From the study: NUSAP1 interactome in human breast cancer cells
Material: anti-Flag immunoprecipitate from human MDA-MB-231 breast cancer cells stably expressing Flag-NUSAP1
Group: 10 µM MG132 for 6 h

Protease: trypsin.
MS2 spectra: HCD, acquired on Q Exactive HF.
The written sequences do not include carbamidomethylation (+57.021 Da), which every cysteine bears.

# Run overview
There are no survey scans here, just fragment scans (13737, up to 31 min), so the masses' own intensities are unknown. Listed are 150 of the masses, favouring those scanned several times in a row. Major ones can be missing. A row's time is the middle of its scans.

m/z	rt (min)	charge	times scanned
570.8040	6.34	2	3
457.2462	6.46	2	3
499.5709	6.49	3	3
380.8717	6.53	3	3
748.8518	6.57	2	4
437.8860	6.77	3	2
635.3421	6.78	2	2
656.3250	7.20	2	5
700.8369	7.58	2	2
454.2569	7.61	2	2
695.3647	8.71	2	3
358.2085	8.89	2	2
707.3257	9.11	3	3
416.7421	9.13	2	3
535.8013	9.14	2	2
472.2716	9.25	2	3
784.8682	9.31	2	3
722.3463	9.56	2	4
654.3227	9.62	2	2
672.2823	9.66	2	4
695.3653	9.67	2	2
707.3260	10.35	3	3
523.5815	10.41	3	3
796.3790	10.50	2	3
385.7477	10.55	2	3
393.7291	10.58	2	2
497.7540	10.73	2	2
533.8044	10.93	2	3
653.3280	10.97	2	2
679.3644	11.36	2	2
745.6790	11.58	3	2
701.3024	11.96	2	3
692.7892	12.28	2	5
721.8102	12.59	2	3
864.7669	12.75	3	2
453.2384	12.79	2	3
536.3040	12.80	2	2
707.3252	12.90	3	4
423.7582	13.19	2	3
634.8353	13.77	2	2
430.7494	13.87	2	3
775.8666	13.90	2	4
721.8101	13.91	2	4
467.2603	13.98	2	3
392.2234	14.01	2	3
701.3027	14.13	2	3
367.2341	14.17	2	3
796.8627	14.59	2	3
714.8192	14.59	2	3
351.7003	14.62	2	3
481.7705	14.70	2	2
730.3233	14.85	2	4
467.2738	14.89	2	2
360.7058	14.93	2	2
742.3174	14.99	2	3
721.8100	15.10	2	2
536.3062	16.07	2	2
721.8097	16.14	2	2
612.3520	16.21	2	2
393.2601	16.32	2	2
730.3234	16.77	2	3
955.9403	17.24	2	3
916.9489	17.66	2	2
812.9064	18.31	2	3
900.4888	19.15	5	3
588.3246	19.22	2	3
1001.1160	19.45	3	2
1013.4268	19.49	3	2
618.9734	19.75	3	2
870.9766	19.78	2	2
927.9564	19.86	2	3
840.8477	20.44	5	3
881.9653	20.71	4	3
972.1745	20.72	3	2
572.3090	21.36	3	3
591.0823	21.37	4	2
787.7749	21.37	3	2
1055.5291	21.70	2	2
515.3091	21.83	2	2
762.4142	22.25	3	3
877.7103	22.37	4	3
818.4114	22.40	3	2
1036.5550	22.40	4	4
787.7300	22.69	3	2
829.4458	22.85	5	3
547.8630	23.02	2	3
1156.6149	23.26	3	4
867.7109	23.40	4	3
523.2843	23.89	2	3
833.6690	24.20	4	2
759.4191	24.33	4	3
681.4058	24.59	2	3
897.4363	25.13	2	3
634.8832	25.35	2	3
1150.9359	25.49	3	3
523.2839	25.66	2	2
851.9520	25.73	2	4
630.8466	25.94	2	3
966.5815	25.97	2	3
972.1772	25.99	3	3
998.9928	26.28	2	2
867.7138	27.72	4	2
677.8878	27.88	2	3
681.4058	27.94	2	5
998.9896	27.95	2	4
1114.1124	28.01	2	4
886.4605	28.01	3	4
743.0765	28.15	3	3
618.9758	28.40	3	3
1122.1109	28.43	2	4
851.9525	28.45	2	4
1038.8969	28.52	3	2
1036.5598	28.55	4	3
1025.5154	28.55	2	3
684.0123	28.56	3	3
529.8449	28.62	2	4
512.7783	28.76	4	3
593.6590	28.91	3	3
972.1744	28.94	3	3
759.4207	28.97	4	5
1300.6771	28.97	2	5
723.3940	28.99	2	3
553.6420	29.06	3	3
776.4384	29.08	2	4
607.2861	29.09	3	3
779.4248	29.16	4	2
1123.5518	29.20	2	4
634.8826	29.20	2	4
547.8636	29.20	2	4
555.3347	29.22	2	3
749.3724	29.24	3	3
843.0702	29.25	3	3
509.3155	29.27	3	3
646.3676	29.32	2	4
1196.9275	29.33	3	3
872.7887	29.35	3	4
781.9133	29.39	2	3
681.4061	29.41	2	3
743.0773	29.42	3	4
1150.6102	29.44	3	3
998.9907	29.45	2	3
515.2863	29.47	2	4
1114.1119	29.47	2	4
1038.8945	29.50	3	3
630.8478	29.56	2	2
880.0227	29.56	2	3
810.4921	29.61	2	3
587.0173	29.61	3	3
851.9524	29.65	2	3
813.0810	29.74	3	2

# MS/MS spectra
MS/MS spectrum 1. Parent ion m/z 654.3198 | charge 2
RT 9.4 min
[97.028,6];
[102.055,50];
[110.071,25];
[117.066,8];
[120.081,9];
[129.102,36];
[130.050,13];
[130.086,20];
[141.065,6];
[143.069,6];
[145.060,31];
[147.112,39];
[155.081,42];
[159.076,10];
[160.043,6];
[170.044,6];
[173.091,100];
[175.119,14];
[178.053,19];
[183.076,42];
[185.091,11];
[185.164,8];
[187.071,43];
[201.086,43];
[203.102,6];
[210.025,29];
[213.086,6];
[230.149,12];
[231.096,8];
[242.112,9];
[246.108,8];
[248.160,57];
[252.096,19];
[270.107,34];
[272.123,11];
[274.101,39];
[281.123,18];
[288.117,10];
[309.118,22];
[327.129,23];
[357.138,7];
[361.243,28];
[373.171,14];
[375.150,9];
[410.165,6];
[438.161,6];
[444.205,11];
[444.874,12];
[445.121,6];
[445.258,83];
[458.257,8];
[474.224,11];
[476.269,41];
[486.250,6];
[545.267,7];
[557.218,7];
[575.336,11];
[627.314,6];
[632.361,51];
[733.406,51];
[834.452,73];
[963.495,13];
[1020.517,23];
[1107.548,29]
Putative peptide: EASGETTGVDITK
Estimated probability: 0.99
Alternative assignments: -
Peak labels: 147.11 = y1+, 248.16 = y2+, 361.24 = y3+, 476.27 = y4+, 575.34 = y5+, 632.36 = y6+, 733.41 = y7+, 834.45 = y8+, 963.50 = y9+, 1020.52 = y10+, 1107.55 = y11+, 201.09 = b2+, 288.12 = b3+, 129.10 = y1-H2O+, 130.09 = y1-NH3+, 230.15 = y2-H2O+, 458.26 = y4-H2O+, 545.27 = y11-H2O++, 183.08 = b2-H2O+, 270.11 = b3-H2O+, 327.13 = b4-H2O+, 557.22 = b6-H2O+, 102.06 = a1+, 173.09 = a2+, 117.07 = internal SG-CO, 141.07 = internal AS-H2O, 145.06 = internal SG, 159.08 = internal AS, 185.09 = internal TT-H2O, 187.07 = internal GE, 203.10 = internal TT, 213.09 = internal ET-H2O, 231.10 = internal ET, 272.12 = internal GVD, 274.10 = internal SGE, 373.17 = internal TGVD, 375.15 = internal SGET

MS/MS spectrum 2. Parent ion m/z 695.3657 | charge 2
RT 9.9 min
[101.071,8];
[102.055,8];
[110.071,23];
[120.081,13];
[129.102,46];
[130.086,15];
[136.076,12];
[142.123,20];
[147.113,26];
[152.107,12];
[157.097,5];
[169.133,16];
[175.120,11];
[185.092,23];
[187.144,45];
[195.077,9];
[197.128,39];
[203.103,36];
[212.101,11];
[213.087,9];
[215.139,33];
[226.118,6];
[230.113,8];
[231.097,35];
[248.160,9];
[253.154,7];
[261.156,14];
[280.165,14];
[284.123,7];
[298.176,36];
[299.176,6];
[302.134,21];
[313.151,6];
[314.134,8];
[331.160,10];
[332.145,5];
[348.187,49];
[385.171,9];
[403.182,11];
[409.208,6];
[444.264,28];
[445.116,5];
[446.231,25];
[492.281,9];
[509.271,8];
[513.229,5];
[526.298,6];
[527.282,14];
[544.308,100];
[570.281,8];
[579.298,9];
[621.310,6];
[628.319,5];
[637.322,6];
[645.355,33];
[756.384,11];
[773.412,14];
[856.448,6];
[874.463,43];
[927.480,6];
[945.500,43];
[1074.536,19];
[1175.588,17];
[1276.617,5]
Putative peptide: LTTEATQTPVSNK
Estimated probability: 0.99
Alternative assignments: -
Peak labels: 147.11 = y1+, 261.16 = y2+, 348.19 = y3+, 544.31 = y5+, 645.36 = y6+, 773.41 = y7+, 874.46 = y8+, 945.50 = y9+, 1074.54 = y10+, 1175.59 = y11+, 215.14 = b2+, 129.10 = y1-H2O+, 130.09 = y1-NH3+, 331.16 = y3-NH3+, 526.30 = y5-H2O+, 527.28 = y5-NH3+, 756.38 = y7-NH3+, 856.45 = y8-H2O+, 927.48 = y9-H2O+, 579.30 = y11-H2O++, 197.13 = b2-H2O+, 298.18 = b3-H2O+, 187.14 = a2+, 185.09 = internal TT-H2O, 203.10 = internal TT, 212.10 = internal TQ-H2O, 213.09 = internal TE-H2O, 230.11 = internal TQ, 231.10 = internal TE, 284.12 = internal TEA-H2O, 302.13 = internal TEA, 314.13 = internal TTE-H2O, 332.15 = internal TTE, 403.18 = internal TTEA, 101.07 = imm(Q), 102.06 = imm(E)

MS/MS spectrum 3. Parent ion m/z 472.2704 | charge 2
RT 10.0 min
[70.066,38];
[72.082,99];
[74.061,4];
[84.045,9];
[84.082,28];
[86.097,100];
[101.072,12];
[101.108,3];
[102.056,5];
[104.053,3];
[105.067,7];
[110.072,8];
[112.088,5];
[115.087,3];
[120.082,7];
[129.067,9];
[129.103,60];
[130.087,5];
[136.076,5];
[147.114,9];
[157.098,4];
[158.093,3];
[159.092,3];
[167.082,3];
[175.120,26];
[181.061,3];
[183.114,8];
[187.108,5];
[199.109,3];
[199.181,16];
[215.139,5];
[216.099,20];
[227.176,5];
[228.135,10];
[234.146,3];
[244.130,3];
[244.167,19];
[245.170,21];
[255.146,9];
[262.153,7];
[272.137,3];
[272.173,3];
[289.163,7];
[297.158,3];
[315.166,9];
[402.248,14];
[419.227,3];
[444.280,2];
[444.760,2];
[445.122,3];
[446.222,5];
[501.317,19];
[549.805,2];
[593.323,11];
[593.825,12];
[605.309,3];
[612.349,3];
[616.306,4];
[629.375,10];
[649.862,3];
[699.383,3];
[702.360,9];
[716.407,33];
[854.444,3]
Putative peptide: AGVSQVLNR
Estimated probability: 0.99
Alternative assignments: -
Peak labels: 175.12 = y1+, 289.16 = y2+, 402.25 = y3+, 501.32 = y4+, 629.38 = y5+, 716.41 = y6+, 129.07 = b2+, 228.14 = b3+, 315.17 = b4+, 158.09 = y1-NH3+, 272.14 = y2-NH3+, 612.35 = y5-NH3+, 699.38 = y6-NH3+, 297.16 = b4-H2O+, 101.07 = a2+, 129.10 = internal GV-CO, 157.10 = internal GV, 187.11 = internal VS, 216.10 = internal SQ, 244.13 = internal GVS, 72.08 = imm(V), 84.05 = imm(Q-NH3), 86.10 = imm(L/I), 112.09 = imm(R-NH3)

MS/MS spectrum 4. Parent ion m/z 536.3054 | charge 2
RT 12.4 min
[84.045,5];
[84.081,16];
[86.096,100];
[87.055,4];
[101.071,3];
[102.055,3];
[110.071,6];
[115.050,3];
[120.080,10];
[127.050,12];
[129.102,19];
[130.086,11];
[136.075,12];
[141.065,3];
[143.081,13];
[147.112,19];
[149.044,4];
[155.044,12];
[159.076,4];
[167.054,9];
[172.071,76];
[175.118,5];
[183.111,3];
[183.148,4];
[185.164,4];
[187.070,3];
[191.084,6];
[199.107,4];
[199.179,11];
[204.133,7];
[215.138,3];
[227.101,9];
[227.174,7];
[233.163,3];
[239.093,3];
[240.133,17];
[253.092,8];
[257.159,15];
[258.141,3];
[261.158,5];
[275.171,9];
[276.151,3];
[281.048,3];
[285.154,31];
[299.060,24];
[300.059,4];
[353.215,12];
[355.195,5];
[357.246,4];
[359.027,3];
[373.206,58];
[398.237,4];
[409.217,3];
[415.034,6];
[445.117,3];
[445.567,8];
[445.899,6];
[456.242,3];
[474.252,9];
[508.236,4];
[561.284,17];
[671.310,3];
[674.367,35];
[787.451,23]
Putative peptide: GNIIISTPEK
Estimated probability: 0.99
Alternative assignments: -
Peak labels: 147.11 = y1+, 276.15 = y2+, 373.21 = y3+, 474.25 = y4+, 561.28 = y5+, 674.37 = y6+, 787.45 = y7+, 172.07 = b2+, 285.15 = b3+, 398.24 = b4+, 129.10 = y1-H2O+, 130.09 = y1-NH3+, 258.14 = y2-H2O+, 355.20 = y3-H2O+, 456.24 = y4-H2O+, 155.04 = b2-NH3+, 257.16 = a3+, 199.11 = internal TP, 199.18 = internal II-CO, 227.10 = internal PE, 227.17 = internal II, 84.05 = imm(E-H2O), 84.08 = imm(K-NH3), 86.10 = imm(L/I), 87.06 = imm(N), 102.06 = imm(E)

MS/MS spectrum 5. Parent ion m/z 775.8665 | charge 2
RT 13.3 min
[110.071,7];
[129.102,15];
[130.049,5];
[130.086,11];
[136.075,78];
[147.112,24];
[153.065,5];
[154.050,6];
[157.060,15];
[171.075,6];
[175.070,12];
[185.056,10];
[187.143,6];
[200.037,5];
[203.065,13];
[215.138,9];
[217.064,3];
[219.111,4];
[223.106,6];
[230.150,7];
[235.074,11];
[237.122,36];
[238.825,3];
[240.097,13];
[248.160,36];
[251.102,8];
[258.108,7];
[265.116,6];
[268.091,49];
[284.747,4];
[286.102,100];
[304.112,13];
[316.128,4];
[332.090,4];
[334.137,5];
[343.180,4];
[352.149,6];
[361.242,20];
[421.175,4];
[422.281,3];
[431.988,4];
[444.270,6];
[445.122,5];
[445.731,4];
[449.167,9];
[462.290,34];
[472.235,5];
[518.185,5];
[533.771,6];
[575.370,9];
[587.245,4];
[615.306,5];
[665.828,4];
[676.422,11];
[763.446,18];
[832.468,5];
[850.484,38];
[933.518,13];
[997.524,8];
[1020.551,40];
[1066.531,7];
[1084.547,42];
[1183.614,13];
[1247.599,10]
Putative peptide: DSTYSM(+15.99)SSTLTLTK
Estimated probability: 0.99
Alternative assignments: -
Peak labels: 147.11 = y1+, 248.16 = y2+, 361.24 = y3+, 462.29 = y4+, 575.37 = y5+, 676.42 = y6+, 763.45 = y7+, 850.48 = y8+, 997.52 = y9+, 1084.55 = y10+, 1247.60 = y11+, 203.07 = b2+, 304.11 = b3+, 129.10 = y1-H2O+, 130.09 = y1-NH3+, 230.15 = y2-H2O+, 832.47 = y8-H2O+, 933.52 = y9-CH4SO+, 1020.55 = y10-CH4SO+, 1066.53 = y10-H2O+, 533.77 = y10-H2O++, 1183.61 = y11-CH4SO+, 615.31 = y11-H2O++, 665.83 = y12-H2O++, 185.06 = b2-H2O+, 286.10 = b3-H2O+, 449.17 = b4-H2O+, 175.07 = a2+, 187.14 = internal TL-CO, 215.14 = internal TL, 217.06 = internal SM(+15.99)-H2O, 223.11 = internal YS-CO, 235.07 = internal SM(+15.99), 237.12 = internal TY-CO, 251.10 = internal YS, 265.12 = internal TY, 334.14 = internal STY-H2O, 352.15 = internal STY, 136.08 = imm(Y)

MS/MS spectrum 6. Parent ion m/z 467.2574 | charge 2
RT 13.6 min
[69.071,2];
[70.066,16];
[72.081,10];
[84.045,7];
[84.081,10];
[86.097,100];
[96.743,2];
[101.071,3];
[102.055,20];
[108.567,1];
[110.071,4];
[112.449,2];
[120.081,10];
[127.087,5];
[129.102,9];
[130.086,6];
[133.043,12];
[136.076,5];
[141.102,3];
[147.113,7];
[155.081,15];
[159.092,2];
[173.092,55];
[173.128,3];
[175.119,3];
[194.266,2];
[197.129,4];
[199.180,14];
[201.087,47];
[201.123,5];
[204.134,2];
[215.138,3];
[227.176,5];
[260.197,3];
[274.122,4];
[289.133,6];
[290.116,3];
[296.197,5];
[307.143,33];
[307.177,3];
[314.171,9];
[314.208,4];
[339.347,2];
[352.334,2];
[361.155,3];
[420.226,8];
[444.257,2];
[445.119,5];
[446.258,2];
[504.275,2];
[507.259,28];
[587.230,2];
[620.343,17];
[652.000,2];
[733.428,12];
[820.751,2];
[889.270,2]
Putative peptide: AEIISLCK
Estimated probability: 0.99
Alternative assignments: -
Peak labels: 147.11 = y1+, 307.14 = y2+, 420.23 = y3+, 507.26 = y4+, 620.34 = y5+, 733.43 = y6+, 201.09 = b2+, 314.17 = b3+, 129.10 = y1-H2O+, 130.09 = y1-NH3+, 289.13 = y2-H2O+, 290.12 = y2-NH3+, 173.09 = a2+, 173.13 = internal IS-CO, 199.18 = internal II-CO, 201.12 = internal IS, 227.18 = internal II, 274.12 = internal LC, 296.20 = internal IIS-H2O, 314.21 = internal IIS, 361.16 = internal SLC, 84.05 = imm(E-H2O), 84.08 = imm(K-NH3), 86.10 = imm(L/I), 102.06 = imm(E), 133.04 = imm(C(cam))

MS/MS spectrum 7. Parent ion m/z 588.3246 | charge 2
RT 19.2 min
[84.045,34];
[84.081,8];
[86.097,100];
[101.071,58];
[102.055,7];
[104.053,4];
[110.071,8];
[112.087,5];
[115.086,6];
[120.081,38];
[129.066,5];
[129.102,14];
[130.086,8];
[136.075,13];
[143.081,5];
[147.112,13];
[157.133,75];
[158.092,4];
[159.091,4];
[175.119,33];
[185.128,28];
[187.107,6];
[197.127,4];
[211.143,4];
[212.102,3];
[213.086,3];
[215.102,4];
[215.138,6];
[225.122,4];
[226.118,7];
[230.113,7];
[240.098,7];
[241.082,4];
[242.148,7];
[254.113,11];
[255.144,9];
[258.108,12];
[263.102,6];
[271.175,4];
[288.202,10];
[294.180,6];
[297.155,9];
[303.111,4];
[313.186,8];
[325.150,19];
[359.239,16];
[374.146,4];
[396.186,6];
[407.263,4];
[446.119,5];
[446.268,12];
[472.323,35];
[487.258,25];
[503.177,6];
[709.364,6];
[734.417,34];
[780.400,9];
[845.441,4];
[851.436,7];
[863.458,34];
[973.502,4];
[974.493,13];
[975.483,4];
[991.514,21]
Putative peptide: ALQEFDLALR
Estimated probability: 0.99
Alternative assignments: -
Peak labels: 175.12 = y1+, 288.20 = y2+, 359.24 = y3+, 472.32 = y4+, 294.18 = y5++, 734.42 = y6+, 863.46 = y7+, 991.51 = y8+, 185.13 = b2+, 313.19 = b3+, 158.09 = y1-NH3+, 271.18 = y2-NH3+, 973.50 = y8-H2O+, 974.49 = y8-NH3+, 487.26 = y8-H2O++, 157.13 = a2+, 230.11 = internal QE-CO, 240.10 = internal QE-H2O, 242.15 = internal LQ, 258.11 = internal QE, 263.10 = internal FD, 84.05 = imm(E-H2O), 86.10 = imm(L/I), 101.07 = imm(Q), 102.06 = imm(E), 112.09 = imm(R-NH3), 120.08 = imm(F)

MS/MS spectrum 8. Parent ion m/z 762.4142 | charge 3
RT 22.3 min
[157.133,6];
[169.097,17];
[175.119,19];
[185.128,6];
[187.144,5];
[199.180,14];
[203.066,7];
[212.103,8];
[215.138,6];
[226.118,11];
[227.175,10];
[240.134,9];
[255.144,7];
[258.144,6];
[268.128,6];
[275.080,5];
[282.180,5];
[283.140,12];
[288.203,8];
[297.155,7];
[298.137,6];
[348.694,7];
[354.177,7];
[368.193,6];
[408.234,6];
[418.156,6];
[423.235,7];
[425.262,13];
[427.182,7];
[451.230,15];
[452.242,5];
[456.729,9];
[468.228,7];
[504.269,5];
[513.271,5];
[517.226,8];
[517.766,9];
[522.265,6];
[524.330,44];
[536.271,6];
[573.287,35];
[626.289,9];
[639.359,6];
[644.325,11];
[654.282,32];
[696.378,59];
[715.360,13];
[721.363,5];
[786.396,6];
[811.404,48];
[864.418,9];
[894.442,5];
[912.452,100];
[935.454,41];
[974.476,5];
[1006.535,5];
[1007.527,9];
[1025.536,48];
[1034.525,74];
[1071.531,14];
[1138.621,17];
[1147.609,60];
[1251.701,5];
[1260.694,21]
Putative peptide: DSSQVHPLAVLLLTDGDVHIR
Estimated probability: 0.99
Alternative assignments: -
Peak labels: 175.12 = y1+, 288.20 = y2+, 425.26 = y3+, 524.33 = y4+, 639.36 = y5+, 696.38 = y6+, 348.69 = y6++, 811.40 = y7+, 912.45 = y8+, 456.73 = y8++, 1025.54 = y9+, 513.27 = y9++, 1138.62 = y10+, 1251.70 = y11+, 203.07 = b2+, 418.16 = b4+, 517.23 = b5+, 654.28 = b6+, 864.42 = b8+, 935.45 = b9+, 468.23 = b9++, 1034.53 = b10+, 517.77 = b10++, 1147.61 = b11+, 1260.69 = b12+, 408.23 = y3-NH3+, 894.44 = y8-H2O+, 1007.53 = y9-H2O+, 504.27 = y9-H2O++, 626.29 = a6+, 1006.54 = a10+, 157.13 = internal LA-CO, 185.13 = internal LA, 187.14 = internal LT-CO, 199.18 = internal LL-CO, 215.14 = internal LT, 227.18 = internal LL, 282.18 = internal PLA

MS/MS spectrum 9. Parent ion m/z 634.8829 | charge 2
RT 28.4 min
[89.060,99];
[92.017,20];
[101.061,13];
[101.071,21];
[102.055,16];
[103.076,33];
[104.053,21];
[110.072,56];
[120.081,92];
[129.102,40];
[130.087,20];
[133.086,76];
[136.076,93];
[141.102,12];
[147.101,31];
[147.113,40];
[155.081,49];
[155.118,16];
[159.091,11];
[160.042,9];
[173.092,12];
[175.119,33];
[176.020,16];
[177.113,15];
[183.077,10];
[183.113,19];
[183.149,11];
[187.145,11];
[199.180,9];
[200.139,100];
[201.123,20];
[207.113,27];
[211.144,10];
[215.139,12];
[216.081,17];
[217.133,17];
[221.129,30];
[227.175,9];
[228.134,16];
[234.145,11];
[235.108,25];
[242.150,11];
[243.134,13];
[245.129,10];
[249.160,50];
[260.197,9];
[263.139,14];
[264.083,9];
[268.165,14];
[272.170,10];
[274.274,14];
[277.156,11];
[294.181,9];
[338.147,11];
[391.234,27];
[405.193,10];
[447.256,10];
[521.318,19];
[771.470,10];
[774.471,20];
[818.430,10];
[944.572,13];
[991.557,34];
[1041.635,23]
Putative peptide: NIPGITLLNVSK
Estimated probability: 0.99
Alternative assignments: -
Peak labels: 147.11 = y1+, 234.15 = y2+, 447.26 = y4+, 774.47 = y7+, 944.57 = y9+, 1041.64 = y10+, 521.32 = y10++, 228.13 = b2+, 129.10 = y1-H2O+, 130.09 = y1-NH3+, 200.14 = a2+

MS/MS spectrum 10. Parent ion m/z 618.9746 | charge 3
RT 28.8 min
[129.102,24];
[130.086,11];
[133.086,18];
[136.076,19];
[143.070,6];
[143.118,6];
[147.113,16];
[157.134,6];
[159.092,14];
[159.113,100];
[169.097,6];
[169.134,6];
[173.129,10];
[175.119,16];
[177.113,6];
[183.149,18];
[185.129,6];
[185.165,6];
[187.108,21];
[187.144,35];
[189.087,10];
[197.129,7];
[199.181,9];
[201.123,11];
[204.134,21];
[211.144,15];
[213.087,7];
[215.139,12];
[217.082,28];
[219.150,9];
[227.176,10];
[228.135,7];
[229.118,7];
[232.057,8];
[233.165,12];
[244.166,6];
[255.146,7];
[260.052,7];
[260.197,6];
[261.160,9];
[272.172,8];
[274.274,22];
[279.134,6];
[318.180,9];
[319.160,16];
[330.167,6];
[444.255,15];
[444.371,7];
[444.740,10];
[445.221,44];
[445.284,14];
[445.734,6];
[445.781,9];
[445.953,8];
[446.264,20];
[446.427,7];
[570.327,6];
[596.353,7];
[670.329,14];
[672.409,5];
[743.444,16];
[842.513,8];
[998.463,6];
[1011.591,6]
Putative peptide: SVSELPIMHQDWLN(+0.98)GK
Estimated probability: 0.75
Alternative assignments: -
Peak labels: 147.11 = y1+, 204.13 = y2+, 319.16 = y3+, 998.46 = y8+, 670.33 = y11++, 187.11 = b2+, 129.10 = y1-H2O+, 130.09 = y1-NH3+, 169.10 = b2-H2O+, 159.11 = a2+, 330.17 = internal SEL, 159.09 = imm(W)

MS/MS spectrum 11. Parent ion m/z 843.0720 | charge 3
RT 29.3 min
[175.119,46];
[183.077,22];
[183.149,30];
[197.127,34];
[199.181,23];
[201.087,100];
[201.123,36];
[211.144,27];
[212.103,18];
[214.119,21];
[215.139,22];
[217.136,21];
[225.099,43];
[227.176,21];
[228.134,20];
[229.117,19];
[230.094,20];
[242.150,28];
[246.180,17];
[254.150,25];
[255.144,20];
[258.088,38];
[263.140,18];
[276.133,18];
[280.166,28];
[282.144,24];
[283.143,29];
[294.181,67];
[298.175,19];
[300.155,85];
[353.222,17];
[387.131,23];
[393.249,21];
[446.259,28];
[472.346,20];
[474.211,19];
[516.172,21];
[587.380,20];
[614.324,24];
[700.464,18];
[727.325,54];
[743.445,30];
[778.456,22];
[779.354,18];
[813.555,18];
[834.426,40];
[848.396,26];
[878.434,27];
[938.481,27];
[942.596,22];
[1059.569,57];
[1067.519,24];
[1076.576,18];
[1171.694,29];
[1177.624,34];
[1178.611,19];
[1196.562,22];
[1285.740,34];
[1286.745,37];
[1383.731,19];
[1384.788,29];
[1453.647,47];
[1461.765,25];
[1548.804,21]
Putative peptide: VADGMVFGALLPCEECSGQLVFK
Estimated probability: 0.90
Alternative assignments: -
Peak labels: 294.18 = y2+, 393.25 = y3+, 197.13 = y3++, 938.48 = y8+, 1067.52 = y9+, 1196.56 = y10+, 1453.65 = y12+, 727.33 = y12++, 848.40 = b9+

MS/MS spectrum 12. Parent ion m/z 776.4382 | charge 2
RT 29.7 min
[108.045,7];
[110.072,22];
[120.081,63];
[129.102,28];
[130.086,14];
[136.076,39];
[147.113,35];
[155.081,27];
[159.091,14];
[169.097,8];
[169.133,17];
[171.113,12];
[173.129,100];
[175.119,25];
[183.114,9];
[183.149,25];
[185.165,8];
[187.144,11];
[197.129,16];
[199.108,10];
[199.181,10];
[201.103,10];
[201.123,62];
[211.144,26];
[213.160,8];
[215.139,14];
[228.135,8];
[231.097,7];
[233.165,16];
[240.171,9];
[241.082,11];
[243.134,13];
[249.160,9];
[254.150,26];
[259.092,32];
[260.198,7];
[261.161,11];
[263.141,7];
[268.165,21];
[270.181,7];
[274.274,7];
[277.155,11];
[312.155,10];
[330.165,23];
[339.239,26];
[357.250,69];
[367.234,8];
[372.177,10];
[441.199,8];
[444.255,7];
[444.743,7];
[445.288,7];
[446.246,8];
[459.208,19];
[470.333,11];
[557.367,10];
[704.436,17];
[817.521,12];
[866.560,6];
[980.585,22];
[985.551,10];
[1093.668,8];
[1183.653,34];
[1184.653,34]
Putative peptide: SLEEIYLFSLPIK
Estimated probability: 0.99
Alternative assignments: -
Peak labels: 147.11 = y1+, 260.20 = y2+, 357.25 = y3+, 470.33 = y4+, 557.37 = y5+, 704.44 = y6+, 817.52 = y7+, 980.59 = y8+, 1093.67 = y9+, 201.12 = b2+, 330.17 = b3+, 459.21 = b4+, 129.10 = y1-H2O+, 130.09 = y1-NH3+, 339.24 = y3-H2O+, 183.11 = b2-H2O+, 312.16 = b3-H2O+, 441.20 = b4-H2O+, 173.13 = a2+, 183.15 = internal LP-CO, 211.14 = internal LP, 215.14 = internal LE-CO, 231.10 = internal EE-CO, 233.17 = internal LF-CO, 241.08 = internal EE-H2O, 243.13 = internal LE, 249.16 = internal IY-CO, 259.09 = internal EE, 261.16 = internal LF, 277.16 = internal IY, 372.18 = internal LEE, 120.08 = imm(F), 136.08 = imm(Y)

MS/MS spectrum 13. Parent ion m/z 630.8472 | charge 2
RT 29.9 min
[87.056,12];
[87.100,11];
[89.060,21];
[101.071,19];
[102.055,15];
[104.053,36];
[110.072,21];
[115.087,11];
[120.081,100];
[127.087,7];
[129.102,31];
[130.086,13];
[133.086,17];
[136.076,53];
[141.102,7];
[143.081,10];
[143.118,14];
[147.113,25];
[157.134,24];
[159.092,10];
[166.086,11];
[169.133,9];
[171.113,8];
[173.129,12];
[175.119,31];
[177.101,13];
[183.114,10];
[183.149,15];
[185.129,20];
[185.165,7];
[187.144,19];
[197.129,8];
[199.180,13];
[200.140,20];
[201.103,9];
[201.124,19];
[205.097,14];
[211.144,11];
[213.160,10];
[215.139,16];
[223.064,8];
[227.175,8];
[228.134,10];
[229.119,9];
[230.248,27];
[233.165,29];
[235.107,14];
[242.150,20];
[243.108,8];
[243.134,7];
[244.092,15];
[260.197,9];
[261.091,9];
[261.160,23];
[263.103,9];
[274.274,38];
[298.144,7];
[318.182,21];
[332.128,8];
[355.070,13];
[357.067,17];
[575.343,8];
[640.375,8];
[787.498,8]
Putative peptide: AAMEALVVEVTK
Estimated probability: 0.90
Alternative assignments: -
Peak labels: 147.11 = y1+, 575.34 = y5+, 787.50 = y7+, 143.08 = b2+, 129.10 = y1-H2O+, 130.09 = y1-NH3+, 115.09 = a2+, 102.06 = imm(E), 104.05 = imm(M)

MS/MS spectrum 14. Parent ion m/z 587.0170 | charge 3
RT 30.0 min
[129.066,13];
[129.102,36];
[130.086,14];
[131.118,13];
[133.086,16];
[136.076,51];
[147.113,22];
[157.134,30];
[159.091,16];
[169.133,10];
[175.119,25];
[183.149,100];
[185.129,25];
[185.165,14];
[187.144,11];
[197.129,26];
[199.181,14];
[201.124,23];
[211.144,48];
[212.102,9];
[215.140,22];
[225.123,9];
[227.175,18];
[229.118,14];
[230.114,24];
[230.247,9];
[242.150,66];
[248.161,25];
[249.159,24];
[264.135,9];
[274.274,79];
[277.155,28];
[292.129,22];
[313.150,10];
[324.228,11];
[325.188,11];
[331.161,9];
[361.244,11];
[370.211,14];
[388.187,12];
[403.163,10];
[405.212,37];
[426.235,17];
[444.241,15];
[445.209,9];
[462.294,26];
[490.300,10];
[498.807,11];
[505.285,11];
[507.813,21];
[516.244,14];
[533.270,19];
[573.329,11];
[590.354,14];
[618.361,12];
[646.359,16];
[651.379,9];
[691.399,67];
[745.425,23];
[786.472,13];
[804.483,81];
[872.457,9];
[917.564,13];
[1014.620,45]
Putative peptide: GALQYLVPILTQTLTK
Estimated probability: 0.99
Alternative assignments: -
Peak labels: 147.11 = y1+, 248.16 = y2+, 361.24 = y3+, 462.29 = y4+, 590.35 = y5+, 691.40 = y6+, 804.48 = y7+, 917.56 = y8+, 1014.62 = y9+, 507.81 = y9++, 129.07 = b2+, 242.15 = b3+, 370.21 = b4+, 533.27 = b5+, 646.36 = b6+, 745.43 = b7+, 129.10 = y1-H2O+, 130.09 = y1-NH3+, 573.33 = y5-NH3+, 786.47 = y7-H2O+, 498.81 = y9-H2O++, 516.24 = b5-NH3+, 618.36 = a6+, 157.13 = internal AL-CO, 169.13 = internal VP-CO, 183.15 = internal PI-CO, 185.13 = internal AL, 187.14 = internal LT-CO, 197.13 = internal VP, 199.18 = internal IL-CO, 211.14 = internal PI, 212.10 = internal TQ-H2O, 215.14 = internal LT, 227.18 = internal IL, 230.11 = internal TQ, 249.16 = internal YL-CO, 264.14 = internal QY-CO, 277.16 = internal YL, 292.13 = internal QY, 313.15 = internal TQT-H2O, 324.23 = internal PIL, 331.16 = internal TQT, 405.21 = internal LQY, 136.08 = imm(Y)

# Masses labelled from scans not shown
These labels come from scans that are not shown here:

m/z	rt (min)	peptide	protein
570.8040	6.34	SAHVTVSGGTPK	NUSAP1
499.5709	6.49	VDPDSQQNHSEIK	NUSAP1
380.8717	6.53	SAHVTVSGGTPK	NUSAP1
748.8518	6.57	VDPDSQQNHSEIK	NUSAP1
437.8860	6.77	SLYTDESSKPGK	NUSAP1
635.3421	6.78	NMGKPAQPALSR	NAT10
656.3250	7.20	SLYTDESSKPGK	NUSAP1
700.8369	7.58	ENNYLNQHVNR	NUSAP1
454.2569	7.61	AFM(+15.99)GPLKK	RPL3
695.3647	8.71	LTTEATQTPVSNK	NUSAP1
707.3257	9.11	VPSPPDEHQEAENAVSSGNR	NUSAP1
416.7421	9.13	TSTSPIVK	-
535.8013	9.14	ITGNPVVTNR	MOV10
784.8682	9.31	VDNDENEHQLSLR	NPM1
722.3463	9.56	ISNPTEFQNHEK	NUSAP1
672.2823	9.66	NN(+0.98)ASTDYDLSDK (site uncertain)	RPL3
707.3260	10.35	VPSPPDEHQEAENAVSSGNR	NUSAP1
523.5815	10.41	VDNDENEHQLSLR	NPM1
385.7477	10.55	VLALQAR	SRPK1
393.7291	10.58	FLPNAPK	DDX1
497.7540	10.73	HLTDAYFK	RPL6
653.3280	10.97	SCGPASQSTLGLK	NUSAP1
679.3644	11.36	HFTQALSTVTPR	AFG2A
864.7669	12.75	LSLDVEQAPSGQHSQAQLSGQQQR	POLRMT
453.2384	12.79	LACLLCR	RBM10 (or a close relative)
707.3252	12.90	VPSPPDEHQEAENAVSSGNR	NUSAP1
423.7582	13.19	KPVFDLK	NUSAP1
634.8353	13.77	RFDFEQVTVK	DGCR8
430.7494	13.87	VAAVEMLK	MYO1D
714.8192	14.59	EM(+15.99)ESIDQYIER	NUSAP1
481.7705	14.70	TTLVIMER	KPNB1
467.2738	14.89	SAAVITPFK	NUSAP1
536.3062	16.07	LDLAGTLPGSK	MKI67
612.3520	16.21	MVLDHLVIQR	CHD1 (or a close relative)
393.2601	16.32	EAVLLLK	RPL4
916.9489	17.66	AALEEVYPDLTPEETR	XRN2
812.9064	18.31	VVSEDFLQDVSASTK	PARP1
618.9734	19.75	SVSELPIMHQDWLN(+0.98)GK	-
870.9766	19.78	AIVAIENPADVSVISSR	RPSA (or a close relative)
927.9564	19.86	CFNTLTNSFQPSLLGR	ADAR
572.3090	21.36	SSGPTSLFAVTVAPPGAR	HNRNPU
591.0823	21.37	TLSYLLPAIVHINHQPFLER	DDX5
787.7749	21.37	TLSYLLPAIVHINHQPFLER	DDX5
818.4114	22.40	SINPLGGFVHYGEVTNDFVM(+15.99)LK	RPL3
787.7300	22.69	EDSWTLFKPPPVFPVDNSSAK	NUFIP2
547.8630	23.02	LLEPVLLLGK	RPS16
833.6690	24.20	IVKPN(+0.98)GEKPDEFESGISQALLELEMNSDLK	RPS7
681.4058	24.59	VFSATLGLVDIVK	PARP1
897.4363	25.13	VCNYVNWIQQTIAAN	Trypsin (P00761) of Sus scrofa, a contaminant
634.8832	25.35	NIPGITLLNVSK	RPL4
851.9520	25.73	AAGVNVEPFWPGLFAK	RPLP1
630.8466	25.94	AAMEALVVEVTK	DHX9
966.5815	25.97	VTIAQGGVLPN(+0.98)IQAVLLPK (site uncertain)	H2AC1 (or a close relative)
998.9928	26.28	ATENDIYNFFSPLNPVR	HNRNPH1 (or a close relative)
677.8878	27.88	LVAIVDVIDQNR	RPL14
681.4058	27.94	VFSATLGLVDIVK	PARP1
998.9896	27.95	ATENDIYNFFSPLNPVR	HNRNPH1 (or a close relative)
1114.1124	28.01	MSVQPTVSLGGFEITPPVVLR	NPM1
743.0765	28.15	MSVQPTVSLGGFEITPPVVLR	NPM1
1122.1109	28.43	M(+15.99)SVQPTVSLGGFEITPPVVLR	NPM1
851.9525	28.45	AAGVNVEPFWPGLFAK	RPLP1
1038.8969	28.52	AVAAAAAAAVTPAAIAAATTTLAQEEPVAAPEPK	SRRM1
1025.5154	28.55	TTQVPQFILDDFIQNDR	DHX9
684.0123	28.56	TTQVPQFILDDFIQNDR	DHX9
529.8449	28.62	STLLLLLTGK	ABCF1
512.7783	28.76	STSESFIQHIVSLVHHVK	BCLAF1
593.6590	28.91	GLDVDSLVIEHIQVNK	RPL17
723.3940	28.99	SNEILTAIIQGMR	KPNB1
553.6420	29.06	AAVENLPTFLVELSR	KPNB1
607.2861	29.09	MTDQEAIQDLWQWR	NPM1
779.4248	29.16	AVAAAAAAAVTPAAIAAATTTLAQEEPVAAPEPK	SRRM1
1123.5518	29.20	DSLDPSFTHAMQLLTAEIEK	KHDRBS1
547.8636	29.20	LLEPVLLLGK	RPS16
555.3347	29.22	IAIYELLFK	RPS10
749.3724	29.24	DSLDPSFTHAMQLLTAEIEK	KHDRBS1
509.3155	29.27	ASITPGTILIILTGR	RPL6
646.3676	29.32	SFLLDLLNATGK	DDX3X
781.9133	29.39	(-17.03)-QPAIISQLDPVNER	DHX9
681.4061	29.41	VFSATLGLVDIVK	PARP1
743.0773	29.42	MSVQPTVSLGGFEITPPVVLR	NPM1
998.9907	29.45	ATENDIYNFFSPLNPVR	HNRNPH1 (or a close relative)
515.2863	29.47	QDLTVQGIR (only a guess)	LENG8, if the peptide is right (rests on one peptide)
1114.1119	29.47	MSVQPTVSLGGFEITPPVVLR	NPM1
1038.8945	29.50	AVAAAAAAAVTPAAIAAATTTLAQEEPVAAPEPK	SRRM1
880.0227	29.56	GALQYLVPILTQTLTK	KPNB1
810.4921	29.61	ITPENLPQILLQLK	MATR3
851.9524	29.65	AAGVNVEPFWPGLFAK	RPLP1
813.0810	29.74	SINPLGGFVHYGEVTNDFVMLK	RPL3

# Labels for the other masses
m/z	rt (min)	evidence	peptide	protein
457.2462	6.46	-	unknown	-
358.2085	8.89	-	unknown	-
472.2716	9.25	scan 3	AGVSQVLNR	POLR2B
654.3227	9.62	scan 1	EASGETTGVDITK	ZC3H11A
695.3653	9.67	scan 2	LTTEATQTPVSNK	NUSAP1
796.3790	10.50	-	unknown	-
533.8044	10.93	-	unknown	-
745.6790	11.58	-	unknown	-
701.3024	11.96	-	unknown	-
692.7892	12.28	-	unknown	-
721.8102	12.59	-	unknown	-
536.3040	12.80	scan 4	GNIIISTPEK	SNRNP200
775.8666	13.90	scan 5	DSTYSM(+15.99)SSTLTLTK	-
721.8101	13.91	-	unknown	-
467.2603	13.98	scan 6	AEIISLCK	SRRT
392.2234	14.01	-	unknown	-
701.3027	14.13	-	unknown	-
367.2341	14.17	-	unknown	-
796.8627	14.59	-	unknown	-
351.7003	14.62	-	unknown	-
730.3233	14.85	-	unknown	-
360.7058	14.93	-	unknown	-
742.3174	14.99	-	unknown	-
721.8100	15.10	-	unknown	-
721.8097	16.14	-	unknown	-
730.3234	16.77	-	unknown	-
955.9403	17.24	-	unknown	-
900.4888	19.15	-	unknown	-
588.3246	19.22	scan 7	ALQEFDLALR	DDX27
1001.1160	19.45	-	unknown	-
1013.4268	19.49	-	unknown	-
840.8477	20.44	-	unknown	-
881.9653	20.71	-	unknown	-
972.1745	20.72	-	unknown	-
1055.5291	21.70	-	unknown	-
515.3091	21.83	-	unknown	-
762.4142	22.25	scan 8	DSSQVHPLAVLLLTDGDVHIR	DHX30
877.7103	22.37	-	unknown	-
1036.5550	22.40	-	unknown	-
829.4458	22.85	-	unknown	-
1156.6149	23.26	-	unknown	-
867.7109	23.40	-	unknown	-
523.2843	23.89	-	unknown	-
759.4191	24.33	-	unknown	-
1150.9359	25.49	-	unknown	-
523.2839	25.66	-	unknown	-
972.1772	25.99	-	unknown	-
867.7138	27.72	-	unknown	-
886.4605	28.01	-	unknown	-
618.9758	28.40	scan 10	SVSELPIMHQDWLN(+0.98)GK (uncertain)	-
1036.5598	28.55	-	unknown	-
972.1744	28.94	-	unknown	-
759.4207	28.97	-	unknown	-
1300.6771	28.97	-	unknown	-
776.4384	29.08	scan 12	SLEEIYLFSLPIK	RPS2
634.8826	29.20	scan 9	NIPGITLLNVSK	RPL4
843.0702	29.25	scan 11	VADGMVFGALLPCEECSGQLVFK	PARP1
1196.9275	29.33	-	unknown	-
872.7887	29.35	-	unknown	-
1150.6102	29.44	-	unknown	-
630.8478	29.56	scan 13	AAMEALVVEVTK	DHX9
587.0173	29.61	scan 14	GALQYLVPILTQTLTK	KPNB1

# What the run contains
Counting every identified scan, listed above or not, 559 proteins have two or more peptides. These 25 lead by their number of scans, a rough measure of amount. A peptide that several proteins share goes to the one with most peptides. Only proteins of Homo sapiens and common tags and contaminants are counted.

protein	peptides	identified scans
Nucleolar and spindle-associated protein 1 (NUSAP1, Q9BXS6)	43	262
ATP-dependent RNA helicase A (DHX9, Q08211)	64	180
Poly [ADP-ribose] polymerase 1 (PARP1, P09874)	64	157
Pre-mRNA-processing-splicing factor 8 (PRPF8, Q6P2Q9)	95	138
ATP-dependent RNA helicase DHX30 (DHX30, Q7L2E3)	73	130
U5 small nuclear ribonucleoprotein 200 kDa helicase (SNRNP200, O75643)	83	117
Serine/arginine repetitive matrix protein 2 (SRRM2, Q9UQ35)	76	112
Nucleophosmin (NPM1, P06748)	19	100
Importin subunit beta-1 (KPNB1, Q14974)	39	91
Bcl-2-associated transcription factor 1 (BCLAF1, Q9NYF8)	48	90
116 kDa U5 small nuclear ribonucleoprotein component (EFTUD2, Q15029)	50	87
ATP-dependent RNA helicase DDX3X (DDX3X, O00571)	41	82
RNA cytidine acetyltransferase (NAT10, Q9H0A0)	48	81
Heterogeneous nuclear ribonucleoprotein U (HNRNPU, Q00839)	39	77
Serine/arginine repetitive matrix protein 1 (SRRM1, Q8IYB3)	32	76
Helicase MOV-10 (MOV10, Q9HCE1)	47	70
Immunoglobulin kappa variable 2D-26 (IGKV2D-26, A0A0A0MRZ7) (or a close relative)	3	69
Large ribosomal subunit protein uL4 (RPL4, P36578)	27	68
Ubiquitin carboxyl-terminal hydrolase 10 (USP10, Q14694)	34	65
Exosome RNA helicase MTR4 (MTREX, P42285)	47	63
Thyroid hormone receptor-associated protein 3 (THRAP3, Q9Y2W1)	41	60
ATP-dependent RNA helicase DDX1 (DDX1, Q92499)	37	60
Trypsin (P00761, Sus scrofa), a common contaminant	16	60
Splicing factor 3B subunit 3 (SF3B3, Q15393)	42	58
ATP-binding cassette sub-family F member 1 (ABCF1, Q8NE71)	34	58